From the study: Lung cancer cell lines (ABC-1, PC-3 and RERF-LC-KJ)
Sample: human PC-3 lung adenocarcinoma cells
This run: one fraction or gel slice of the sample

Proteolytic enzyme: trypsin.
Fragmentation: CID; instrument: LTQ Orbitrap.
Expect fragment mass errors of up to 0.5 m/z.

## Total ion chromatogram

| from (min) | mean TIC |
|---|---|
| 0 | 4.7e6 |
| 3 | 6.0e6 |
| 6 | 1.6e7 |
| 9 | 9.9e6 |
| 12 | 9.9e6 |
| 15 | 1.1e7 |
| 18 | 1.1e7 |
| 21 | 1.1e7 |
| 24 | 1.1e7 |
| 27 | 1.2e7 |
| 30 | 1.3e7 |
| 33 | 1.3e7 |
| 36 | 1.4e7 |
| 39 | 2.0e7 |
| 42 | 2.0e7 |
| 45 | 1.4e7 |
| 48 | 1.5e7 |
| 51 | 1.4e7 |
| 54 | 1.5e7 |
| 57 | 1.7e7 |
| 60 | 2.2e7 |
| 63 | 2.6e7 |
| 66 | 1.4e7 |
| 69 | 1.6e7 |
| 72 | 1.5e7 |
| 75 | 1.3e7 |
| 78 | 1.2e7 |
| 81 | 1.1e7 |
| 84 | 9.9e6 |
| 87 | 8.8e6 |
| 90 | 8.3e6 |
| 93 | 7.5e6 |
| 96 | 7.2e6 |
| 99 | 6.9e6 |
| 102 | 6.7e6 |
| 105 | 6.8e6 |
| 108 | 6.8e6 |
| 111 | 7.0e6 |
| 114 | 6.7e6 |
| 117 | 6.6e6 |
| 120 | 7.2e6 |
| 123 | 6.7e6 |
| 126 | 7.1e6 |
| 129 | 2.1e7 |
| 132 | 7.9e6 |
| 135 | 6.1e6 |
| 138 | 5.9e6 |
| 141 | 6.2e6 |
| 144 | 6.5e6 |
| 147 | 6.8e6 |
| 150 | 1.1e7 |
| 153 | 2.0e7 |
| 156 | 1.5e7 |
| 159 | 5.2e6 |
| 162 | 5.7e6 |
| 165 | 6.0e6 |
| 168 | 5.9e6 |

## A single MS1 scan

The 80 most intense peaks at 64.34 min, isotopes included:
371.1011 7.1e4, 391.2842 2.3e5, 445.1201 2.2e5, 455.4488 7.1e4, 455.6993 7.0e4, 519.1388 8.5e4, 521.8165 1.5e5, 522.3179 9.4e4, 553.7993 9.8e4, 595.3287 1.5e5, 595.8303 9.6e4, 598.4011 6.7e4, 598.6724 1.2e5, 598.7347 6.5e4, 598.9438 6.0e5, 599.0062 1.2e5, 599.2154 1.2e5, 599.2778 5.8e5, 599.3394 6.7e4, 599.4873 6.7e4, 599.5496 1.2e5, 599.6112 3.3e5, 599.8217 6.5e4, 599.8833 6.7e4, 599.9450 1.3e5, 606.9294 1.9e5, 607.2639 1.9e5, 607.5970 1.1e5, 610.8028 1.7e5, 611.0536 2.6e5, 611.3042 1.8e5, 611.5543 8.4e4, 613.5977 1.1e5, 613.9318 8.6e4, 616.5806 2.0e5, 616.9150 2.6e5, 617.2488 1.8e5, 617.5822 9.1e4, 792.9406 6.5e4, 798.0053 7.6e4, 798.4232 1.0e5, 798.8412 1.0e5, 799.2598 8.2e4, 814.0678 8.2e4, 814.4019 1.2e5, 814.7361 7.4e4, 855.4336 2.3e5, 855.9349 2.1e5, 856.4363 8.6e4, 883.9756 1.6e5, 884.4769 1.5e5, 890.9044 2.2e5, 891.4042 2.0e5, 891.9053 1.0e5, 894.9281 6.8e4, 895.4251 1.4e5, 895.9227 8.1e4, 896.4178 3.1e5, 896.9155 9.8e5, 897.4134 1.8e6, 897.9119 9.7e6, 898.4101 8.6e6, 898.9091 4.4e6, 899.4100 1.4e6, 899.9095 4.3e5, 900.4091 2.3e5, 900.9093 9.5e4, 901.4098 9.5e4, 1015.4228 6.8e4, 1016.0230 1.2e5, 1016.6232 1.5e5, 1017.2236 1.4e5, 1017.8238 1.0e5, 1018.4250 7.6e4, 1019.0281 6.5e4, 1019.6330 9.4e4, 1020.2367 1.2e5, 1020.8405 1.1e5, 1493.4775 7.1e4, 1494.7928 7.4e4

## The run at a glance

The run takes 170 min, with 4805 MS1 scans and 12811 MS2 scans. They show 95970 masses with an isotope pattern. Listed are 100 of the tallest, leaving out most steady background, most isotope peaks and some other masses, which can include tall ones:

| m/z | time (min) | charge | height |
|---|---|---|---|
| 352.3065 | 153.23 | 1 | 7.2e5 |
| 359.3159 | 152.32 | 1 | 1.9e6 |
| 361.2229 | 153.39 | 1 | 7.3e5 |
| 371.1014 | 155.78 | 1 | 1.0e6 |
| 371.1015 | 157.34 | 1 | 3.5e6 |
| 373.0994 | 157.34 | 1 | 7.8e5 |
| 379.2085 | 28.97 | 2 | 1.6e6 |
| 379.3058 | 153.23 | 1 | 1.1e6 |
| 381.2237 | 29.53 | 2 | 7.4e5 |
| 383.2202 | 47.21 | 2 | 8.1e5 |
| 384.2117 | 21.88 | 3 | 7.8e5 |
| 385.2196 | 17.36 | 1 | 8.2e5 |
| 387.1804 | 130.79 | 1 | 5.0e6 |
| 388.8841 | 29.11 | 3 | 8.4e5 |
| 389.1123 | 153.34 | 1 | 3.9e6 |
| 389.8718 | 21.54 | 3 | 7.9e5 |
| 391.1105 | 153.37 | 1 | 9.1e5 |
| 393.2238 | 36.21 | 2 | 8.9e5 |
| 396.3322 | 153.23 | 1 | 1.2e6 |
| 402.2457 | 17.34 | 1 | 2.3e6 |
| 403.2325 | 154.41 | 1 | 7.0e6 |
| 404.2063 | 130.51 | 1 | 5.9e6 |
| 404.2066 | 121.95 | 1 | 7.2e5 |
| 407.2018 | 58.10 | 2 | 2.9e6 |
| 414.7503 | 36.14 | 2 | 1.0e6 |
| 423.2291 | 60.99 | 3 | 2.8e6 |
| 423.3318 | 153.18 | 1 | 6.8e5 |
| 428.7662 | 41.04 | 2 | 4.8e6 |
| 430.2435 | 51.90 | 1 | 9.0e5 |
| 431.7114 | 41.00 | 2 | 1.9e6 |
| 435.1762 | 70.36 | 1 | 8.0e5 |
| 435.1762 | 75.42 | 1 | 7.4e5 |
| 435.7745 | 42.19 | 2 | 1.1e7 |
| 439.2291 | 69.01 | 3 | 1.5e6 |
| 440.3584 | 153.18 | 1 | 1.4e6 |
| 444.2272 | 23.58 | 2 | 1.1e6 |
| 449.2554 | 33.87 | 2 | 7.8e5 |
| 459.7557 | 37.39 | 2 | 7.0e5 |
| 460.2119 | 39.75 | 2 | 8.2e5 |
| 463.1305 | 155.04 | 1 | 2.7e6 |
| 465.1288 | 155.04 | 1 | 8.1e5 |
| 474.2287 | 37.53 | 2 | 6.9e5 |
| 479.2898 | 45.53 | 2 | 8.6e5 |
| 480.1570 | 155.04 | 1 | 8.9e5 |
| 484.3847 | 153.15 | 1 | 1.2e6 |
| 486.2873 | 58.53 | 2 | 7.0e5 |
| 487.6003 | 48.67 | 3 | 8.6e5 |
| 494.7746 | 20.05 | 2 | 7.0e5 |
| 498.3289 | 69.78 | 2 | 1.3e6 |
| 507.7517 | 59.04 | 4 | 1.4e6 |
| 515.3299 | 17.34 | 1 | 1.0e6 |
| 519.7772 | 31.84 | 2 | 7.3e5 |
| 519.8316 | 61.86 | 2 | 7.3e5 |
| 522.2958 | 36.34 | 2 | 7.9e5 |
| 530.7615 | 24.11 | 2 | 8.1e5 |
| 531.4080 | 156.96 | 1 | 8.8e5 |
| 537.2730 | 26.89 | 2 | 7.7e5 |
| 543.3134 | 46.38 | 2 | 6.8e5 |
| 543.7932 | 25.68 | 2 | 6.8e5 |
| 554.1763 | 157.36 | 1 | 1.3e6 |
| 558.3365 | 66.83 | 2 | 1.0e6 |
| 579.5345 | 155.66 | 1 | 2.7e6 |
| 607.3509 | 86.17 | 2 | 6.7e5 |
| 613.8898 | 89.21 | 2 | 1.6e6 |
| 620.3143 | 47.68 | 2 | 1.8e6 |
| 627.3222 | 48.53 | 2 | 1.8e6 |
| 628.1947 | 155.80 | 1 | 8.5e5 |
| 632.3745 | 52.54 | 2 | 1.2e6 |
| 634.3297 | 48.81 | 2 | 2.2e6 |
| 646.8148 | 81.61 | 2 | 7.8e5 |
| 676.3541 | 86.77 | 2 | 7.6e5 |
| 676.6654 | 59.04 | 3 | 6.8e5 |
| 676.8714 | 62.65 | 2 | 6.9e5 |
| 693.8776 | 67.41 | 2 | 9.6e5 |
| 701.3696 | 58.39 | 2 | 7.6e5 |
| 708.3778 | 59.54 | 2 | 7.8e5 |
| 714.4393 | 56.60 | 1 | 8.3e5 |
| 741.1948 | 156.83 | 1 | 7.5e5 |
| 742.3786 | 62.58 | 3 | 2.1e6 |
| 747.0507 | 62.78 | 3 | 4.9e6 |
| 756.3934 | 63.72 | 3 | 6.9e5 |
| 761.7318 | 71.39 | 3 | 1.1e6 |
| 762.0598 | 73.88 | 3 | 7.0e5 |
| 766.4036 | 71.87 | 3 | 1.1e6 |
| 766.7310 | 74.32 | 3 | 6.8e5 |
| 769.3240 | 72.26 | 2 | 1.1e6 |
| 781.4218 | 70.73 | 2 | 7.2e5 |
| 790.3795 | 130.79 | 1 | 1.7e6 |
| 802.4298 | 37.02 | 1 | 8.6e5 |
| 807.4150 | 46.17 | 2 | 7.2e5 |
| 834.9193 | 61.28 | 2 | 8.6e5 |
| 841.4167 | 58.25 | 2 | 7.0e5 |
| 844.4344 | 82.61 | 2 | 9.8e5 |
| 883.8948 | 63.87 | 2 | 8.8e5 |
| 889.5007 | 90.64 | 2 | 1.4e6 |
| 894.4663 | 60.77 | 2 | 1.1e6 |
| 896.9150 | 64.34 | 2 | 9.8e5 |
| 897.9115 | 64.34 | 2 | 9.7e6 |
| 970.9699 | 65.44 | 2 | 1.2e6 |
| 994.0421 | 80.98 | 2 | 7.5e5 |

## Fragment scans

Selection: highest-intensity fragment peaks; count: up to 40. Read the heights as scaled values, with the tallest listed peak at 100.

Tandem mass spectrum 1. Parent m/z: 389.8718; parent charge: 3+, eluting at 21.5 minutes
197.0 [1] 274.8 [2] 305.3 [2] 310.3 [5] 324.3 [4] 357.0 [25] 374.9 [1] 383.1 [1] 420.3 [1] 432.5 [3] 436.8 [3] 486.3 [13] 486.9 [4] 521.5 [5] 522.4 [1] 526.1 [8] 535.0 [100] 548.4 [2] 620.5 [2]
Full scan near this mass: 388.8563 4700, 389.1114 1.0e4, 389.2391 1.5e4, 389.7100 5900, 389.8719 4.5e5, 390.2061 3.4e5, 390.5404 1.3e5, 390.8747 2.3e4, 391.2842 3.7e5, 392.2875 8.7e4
Best hit: VPVHDVTDASK (prob. 0.99)
Fragment ions: {"274.8": "b5^2", "305.3": "y3", "324.3": "b6^2", "357.0": "y10^3", "432.5": "b8^2", "436.8": "y8^2", "486.3": "y9^2", "521.5": "y5", "522.4": "y5 M+1", "526.1": "y10-18^2", "535.0": "y10^2", "548.4": "b5", "620.5": "y6"}

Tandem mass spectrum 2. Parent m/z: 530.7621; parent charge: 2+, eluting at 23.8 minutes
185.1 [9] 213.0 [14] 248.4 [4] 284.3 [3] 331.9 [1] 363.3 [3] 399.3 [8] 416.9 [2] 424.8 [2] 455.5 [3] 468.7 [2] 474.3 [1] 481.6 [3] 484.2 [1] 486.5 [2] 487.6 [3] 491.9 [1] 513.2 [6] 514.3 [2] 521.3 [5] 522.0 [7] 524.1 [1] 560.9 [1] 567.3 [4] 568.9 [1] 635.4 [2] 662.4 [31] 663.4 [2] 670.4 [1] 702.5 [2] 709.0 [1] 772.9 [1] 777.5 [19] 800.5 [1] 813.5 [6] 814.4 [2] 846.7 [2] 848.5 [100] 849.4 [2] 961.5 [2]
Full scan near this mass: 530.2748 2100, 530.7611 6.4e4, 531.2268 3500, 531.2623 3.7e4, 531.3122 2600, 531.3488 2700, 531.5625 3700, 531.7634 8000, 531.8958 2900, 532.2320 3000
Best hit: VLADPSDDTK (prob. 0.99)
Fragment ions: {"185.1": "a2", "248.4": "y2", "284.3": "b3", "363.3": "y3", "399.3": "b4", "424.8": "y8^2", "481.6": "y9^2", "522.0": "prec-18^2", "662.4": "y6", "663.4": "y6 M+1", "777.5": "y7", "813.5": "b8", "814.4": "b8 M+1", "848.5": "y8", "849.4": "y8 M+1", "961.5": "y9"}

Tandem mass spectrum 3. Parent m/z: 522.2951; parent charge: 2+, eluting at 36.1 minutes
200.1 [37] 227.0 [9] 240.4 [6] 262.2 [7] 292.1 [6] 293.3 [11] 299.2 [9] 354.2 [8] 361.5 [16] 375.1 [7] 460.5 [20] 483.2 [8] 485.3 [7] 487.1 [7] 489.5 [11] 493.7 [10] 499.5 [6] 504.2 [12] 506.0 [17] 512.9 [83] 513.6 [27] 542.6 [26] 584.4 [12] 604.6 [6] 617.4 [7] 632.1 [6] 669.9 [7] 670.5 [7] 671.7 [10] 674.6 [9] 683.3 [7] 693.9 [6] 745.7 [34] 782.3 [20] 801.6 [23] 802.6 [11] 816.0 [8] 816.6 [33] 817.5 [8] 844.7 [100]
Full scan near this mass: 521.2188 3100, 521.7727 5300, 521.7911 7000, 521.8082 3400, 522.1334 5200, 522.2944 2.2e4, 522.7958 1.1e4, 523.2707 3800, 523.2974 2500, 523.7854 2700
Best hit: AQVADVVVSR (prob. 0.99)
Fragment ions: {"200.1": "b2", "262.2": "y2", "299.2": "b3", "361.5": "y3", "460.5": "y4", "485.3": "b5", "487.1": "y9^2", "512.9": "prec-18^2", "584.4": "b6", "674.6": "y6", "745.7": "y7", "782.3": "b8", "844.7": "y8"}

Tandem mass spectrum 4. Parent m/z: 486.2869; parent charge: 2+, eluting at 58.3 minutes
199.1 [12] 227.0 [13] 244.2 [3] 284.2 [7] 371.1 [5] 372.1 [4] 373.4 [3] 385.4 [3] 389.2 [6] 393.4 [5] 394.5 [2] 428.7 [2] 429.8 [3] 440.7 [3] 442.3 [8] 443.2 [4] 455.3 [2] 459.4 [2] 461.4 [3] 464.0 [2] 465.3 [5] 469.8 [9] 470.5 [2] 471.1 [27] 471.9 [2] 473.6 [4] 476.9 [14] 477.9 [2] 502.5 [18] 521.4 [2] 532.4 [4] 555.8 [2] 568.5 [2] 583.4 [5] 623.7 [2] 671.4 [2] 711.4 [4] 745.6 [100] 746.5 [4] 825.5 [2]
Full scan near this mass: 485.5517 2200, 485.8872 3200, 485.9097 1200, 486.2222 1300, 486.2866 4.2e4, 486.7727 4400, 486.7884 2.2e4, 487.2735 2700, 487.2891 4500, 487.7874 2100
Best hit: LLGWIQNK (prob. 0.99)
Fragment ions: {"199.1": "a2", "227.0": "b2", "244.2": "y2-17", "284.2": "b3", "373.4": "y6^2", "389.2": "y3", "429.8": "y7^2", "442.3": "a4", "502.5": "y4", "583.4": "b5", "671.4": "y5-17", "711.4": "b6", "745.6": "y6", "746.5": "y6 M+1", "825.5": "b7"}

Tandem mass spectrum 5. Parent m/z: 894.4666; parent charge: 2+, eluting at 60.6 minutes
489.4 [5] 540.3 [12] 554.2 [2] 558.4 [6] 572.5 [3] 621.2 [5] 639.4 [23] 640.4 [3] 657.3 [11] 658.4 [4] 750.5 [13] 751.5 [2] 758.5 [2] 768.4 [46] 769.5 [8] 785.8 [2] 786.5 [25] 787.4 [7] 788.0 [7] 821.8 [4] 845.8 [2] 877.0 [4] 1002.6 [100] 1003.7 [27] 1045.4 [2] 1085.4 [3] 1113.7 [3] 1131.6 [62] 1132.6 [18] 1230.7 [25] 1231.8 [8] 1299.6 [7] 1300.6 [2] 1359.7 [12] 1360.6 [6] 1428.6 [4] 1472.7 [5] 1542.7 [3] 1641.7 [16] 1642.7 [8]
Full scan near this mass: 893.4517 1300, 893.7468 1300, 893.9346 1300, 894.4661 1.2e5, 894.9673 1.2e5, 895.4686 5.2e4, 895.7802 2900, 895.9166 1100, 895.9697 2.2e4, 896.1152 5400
Best hit: TITLEVEPSDTIENVK (prob. 0.99)
Fragment ions: {"489.4": "y4", "540.3": "b5-18", "558.4": "b5", "639.4": "b6-18", "657.3": "b6", "658.4": "b6 M+1", "758.5": "a7", "768.4": "b7-18", "769.5": "b7-18 M+1", "786.5": "b7", "1002.6": "y9", "1003.7": "y9 M+1", "1085.4": "b10", "1131.6": "y10", "1132.6": "y10 M+1", "1230.7": "y11", "1231.8": "y11 M+1", "1299.6": "b12", "1300.6": "b12 M+1", "1359.7": "y12", "1360.6": "y12 M+1", "1428.6": "b13", "1472.7": "y13", "1542.7": "b14", "1641.7": "b15", "1642.7": "b15 M+1"}

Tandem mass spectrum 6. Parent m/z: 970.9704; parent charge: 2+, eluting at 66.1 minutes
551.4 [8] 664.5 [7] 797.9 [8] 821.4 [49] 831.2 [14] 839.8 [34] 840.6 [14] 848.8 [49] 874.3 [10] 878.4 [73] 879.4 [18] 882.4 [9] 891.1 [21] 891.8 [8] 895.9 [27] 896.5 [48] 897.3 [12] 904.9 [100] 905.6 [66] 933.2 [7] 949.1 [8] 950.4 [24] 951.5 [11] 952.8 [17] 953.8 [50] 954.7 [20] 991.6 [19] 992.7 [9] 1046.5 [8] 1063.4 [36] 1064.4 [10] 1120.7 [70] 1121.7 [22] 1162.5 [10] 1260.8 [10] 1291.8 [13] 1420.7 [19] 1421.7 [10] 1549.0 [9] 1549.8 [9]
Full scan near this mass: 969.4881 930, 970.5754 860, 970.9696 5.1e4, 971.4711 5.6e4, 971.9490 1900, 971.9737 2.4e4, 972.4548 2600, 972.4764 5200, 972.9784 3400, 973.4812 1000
Best hit: LGEHNIDVLEGNEQFIN (prob. 0.99)
Fragment ions: {"551.4": "b5", "664.5": "b6", "821.4": "y7", "848.8": "b15^2", "878.4": "b8", "879.4": "b8 M+1", "904.9": "b16^2", "933.2": "y8-17", "950.4": "y8", "951.5": "y8 M+1", "991.6": "b9", "992.7": "b9 M+1", "1046.5": "y9-17", "1063.4": "y9", "1064.4": "y9 M+1", "1120.7": "b10", "1121.7": "b10 M+1", "1162.5": "y10", "1291.8": "b12", "1420.7": "b13", "1421.7": "b13 M+1"}

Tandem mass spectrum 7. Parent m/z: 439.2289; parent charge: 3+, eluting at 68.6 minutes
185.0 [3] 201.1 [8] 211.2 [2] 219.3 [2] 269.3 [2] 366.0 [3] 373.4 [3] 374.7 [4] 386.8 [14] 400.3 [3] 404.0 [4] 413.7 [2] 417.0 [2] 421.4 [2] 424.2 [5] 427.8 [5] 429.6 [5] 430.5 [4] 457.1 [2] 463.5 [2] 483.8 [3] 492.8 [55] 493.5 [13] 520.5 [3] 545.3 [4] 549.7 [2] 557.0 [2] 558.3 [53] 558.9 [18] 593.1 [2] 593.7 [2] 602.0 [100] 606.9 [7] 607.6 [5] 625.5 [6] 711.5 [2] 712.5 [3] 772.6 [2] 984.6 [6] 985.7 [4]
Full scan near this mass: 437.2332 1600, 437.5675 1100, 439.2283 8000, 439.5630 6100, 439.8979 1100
Best hit: ISMPDFDLHLK (prob. 0.99)
Fragment ions: {"201.1": "b2", "386.8": "y6^2", "404.0": "b7^2", "492.8": "y8^2", "558.3": "y9^2", "602.0": "y10^2", "625.5": "y5", "772.6": "y6", "984.6": "y8", "985.7": "y8 M+1"}

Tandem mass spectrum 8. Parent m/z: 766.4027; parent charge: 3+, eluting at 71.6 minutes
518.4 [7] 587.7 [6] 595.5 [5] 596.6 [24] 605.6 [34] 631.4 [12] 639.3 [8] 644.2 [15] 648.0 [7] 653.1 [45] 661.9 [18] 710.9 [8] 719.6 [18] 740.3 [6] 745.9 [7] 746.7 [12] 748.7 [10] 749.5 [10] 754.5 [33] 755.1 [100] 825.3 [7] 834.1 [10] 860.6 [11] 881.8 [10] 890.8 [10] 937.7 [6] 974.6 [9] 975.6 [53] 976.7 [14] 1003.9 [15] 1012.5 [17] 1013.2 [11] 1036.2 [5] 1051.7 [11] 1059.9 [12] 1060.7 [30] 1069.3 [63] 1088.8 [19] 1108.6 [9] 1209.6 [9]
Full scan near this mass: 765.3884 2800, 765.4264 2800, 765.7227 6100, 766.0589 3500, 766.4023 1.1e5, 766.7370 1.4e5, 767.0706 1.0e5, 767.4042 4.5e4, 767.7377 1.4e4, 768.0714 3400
Best hit: NTQMVSSNIITPISLDDVPPR (prob. 0.40)
Fragment ions: {"595.5": "b11^2", "605.6": "y11^2", "644.2": "b6-17 or b12^2", "653.1": "y12-18^2", "661.9": "y12^2", "975.6": "b9", "976.7": "b9 M+1", "1108.6": "y10", "1209.6": "y11"}

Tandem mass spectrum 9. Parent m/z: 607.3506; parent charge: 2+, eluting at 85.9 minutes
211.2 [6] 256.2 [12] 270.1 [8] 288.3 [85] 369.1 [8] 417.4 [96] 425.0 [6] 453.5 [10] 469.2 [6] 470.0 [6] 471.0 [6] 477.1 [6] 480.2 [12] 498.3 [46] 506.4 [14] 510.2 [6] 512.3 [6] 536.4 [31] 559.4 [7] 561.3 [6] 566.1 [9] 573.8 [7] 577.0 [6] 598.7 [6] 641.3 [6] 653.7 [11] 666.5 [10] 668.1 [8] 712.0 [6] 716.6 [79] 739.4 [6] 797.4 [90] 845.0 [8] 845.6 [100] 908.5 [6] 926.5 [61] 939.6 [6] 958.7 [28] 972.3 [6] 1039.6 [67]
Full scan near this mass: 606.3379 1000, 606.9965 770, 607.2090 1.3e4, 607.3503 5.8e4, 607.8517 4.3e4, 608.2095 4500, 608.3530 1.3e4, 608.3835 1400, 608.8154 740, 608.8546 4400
Best hit: AALLELWELR (prob. 0.99)
Fragment ions: {"256.2": "b3", "270.1": "y2-18", "288.3": "y2", "369.1": "b4", "417.4": "y3", "471.0": "y7-18^2", "480.2": "b5-18 or y7^2", "498.3": "b5", "536.4": "y8^2", "716.6": "y5", "797.4": "b7", "845.6": "y6", "908.5": "b8-18", "926.5": "b8", "958.7": "y7", "1039.6": "b9"}

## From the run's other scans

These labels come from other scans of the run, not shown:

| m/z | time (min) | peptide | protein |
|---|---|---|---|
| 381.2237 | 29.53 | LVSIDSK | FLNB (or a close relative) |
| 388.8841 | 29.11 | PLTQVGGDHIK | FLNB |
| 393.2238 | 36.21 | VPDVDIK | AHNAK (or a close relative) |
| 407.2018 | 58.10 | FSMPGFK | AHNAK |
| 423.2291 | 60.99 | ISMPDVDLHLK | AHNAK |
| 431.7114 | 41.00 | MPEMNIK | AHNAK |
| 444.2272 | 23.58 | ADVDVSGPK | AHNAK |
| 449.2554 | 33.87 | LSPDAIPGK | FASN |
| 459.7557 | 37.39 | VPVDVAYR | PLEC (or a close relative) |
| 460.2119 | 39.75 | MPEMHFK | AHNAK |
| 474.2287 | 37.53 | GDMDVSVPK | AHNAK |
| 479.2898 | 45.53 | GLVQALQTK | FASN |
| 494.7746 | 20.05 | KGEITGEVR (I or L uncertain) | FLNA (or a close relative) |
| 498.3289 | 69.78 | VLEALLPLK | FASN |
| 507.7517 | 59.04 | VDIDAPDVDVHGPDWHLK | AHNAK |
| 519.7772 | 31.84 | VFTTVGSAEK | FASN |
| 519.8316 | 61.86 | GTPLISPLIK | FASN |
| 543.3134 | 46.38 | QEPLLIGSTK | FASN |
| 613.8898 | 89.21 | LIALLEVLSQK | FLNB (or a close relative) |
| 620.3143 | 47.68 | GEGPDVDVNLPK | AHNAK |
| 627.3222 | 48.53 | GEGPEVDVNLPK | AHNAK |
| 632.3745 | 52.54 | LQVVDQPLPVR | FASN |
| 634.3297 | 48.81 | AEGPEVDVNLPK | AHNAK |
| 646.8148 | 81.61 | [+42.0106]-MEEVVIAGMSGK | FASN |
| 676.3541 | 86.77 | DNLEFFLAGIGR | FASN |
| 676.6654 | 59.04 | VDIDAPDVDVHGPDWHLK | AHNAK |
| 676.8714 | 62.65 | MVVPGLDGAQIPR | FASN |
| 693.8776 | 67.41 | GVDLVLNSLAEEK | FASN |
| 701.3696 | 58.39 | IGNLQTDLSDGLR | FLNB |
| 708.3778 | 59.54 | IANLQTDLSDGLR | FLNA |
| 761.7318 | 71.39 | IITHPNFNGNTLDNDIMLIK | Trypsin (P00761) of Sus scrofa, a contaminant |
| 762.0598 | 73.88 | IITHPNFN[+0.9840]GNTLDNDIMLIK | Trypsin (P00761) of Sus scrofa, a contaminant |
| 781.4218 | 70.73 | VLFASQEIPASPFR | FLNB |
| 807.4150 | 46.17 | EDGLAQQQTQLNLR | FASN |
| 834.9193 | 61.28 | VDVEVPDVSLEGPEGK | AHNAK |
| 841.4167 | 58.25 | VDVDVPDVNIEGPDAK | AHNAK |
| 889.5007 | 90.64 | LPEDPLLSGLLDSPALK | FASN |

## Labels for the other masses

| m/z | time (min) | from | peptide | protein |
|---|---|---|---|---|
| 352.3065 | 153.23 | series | probably a PEG-type polymer or detergent, one of a series with steps of C2H4O | - |
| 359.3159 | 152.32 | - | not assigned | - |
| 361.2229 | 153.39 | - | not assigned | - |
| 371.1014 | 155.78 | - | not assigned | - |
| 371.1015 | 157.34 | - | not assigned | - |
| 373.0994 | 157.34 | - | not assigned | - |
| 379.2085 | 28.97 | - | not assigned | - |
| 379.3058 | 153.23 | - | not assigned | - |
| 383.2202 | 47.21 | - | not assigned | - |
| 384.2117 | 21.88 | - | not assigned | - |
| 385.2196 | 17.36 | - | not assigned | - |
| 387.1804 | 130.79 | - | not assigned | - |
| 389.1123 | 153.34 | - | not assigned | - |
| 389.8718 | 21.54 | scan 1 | VPVHDVTDASK | FLNA |
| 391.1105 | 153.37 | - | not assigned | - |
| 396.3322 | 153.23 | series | probably a PEG-type polymer or detergent, one of a series with steps of C2H4O | - |
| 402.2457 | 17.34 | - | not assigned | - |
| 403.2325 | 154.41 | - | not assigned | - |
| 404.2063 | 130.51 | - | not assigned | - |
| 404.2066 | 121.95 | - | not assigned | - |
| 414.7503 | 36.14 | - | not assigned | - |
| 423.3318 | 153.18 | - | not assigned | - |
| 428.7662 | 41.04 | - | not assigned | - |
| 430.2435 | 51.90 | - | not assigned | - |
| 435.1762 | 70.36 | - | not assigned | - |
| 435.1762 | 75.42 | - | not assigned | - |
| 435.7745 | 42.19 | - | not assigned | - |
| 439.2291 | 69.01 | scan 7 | ISMPDFDLHLK | AHNAK |
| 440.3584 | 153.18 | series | probably a PEG-type polymer or detergent, one of a series with steps of C2H4O | - |
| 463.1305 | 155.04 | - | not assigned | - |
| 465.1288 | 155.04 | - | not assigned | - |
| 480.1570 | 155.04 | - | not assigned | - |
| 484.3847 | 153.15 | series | probably a PEG-type polymer or detergent, one of a series with steps of C2H4O | - |
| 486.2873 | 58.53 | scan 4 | LLGWIQNK | FLNB (or a close relative) |
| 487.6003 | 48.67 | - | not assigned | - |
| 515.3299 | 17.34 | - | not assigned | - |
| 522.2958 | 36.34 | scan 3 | AQVADVVVSR | FASN |
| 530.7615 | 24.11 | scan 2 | VLADPSDDTK | PLEC (or a close relative) |
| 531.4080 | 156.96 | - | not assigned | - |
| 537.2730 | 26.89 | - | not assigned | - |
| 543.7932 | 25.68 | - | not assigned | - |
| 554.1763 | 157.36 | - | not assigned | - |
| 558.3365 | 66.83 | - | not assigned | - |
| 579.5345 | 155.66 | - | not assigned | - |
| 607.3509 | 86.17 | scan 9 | AALLELWELR | SPTAN1 |
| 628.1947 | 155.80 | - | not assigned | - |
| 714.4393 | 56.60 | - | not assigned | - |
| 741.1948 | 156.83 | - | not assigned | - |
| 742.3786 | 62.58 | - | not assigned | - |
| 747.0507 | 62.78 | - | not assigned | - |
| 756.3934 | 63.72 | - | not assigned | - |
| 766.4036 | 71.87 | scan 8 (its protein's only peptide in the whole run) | NTQMVSSNIITPISLDDVPPR (only a guess) | PDE8A, if the peptide is right (rests on one peptide) |
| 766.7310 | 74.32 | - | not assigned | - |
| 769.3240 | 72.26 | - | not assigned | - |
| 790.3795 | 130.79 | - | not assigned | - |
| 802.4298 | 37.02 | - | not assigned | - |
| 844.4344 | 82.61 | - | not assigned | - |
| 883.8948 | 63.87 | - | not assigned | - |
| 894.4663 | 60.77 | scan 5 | TITLEVEPSDTIENVK | UBA52 (or a close relative) |
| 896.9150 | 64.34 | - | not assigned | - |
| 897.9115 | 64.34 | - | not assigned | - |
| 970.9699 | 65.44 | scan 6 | LGEHNIDVLEGNEQFIN | Trypsin (P00761) of Sus scrofa, a contaminant |
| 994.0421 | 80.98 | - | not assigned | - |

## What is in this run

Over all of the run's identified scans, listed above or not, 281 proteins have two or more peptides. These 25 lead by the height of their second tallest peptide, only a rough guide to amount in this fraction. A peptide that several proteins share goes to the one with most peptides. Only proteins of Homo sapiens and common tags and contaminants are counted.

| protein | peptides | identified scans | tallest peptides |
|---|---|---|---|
| Trypsin (P00761, Sus scrofa), a common contaminant | 6 | 21 | 8.4e6 3.4e6 2.0e6 |
| Neuroblast differentiation-associated protein AHNAK (AHNAK, Q09666) | 207 | 260 | 2.9e6 2.8e6 2.2e6 |
| Fatty acid synthase (FASN, P49327) | 92 | 137 | 1.4e6 1.3e6 1.2e6 |
| Ubiquitin-ribosomal protein eL40 fusion protein (UBA52, P62987) (or a close relative) | 3 | 6 | 1.3e6 1.1e6 9.0e5 |
| Filamin-B (FLNB, O75369) | 98 | 143 | 1.6e6 9.9e5 8.4e5 |
| Filamin-A (FLNA, P21333) | 88 | 120 | 7.9e5 7.8e5 7.1e5 |
| Elongation factor 1-alpha 1 (EEF1A1, P68104) (or a close relative) | 9 | 12 | 8.1e5 7.1e5 5.1e5 |
| Plectin (PLEC, Q15149) | 204 | 239 | 8.1e5 7.0e5 5.8e5 |
| Spectrin alpha chain, non-erythrocytic 1 (SPTAN1, Q13813) | 119 | 145 | 6.7e5 6.0e5 6.0e5 |
| Neutral amino acid transporter B(0) (SLC1A5, Q15758) | 7 | 9 | 4.7e5 3.9e5 3.6e5 |
| Solute carrier family 2, facilitated glucose transporter member 3 (SLC2A3, P11169) | 7 | 9 | 4.3e5 3.7e5 3.2e5 |
| Heat shock protein HSP 90-beta (HSP90AB1, P08238) | 21 | 23 | 3.8e5 3.6e5 3.2e5 |
| Actin, cytoplasmic 1 (ACTB, P60709) (or a close relative) | 10 | 14 | 4.4e5 3.1e5 3.0e5 |
| Myosin-9 (MYH9, P35579) | 63 | 82 | 3.4e5 3.0e5 2.5e5 |
| Spectrin beta chain, non-erythrocytic 1 (SPTBN1, Q01082) | 83 | 99 | 3.0e5 2.8e5 2.6e5 |
| Cytoplasmic dynein 1 heavy chain 1 (DYNC1H1, Q14204) | 122 | 138 | 3.5e5 2.6e5 2.6e5 |
| DNA-dependent protein kinase catalytic subunit (PRKDC, P78527) | 75 | 80 | 3.1e5 2.5e5 2.4e5 |
| Multifunctional protein CAD (CAD, P27708) | 41 | 43 | 2.9e5 2.4e5 1.9e5 |
| Epiplakin (EPPK1, P58107) | 50 | 56 | 2.9e5 2.2e5 2.1e5 |
| Sodium/potassium-transporting ATPase subunit alpha-1 (ATP1A1, P05023) | 24 | 28 | 2.2e5 2.2e5 2.0e5 |
| Reticulon-4 (RTN4, Q9NQC3) | 8 | 10 | 3.1e5 1.9e5 7.1e4 |
| Desmoplakin (DSP, P15924) | 64 | 68 | 1.7e5 1.5e5 1.5e5 |
| Myoferlin (MYOF, Q9NZM1) | 43 | 44 | 1.8e5 1.5e5 1.1e5 |
| Eukaryotic translation initiation factor 4 gamma 1 (EIF4G1, Q04637) | 32 | 33 | 1.8e5 1.5e5 1.4e5 |
| Claudin-6 (CLDN6, P56747) | 3 | 3 | 1.9e5 1.5e5 7.3e4 |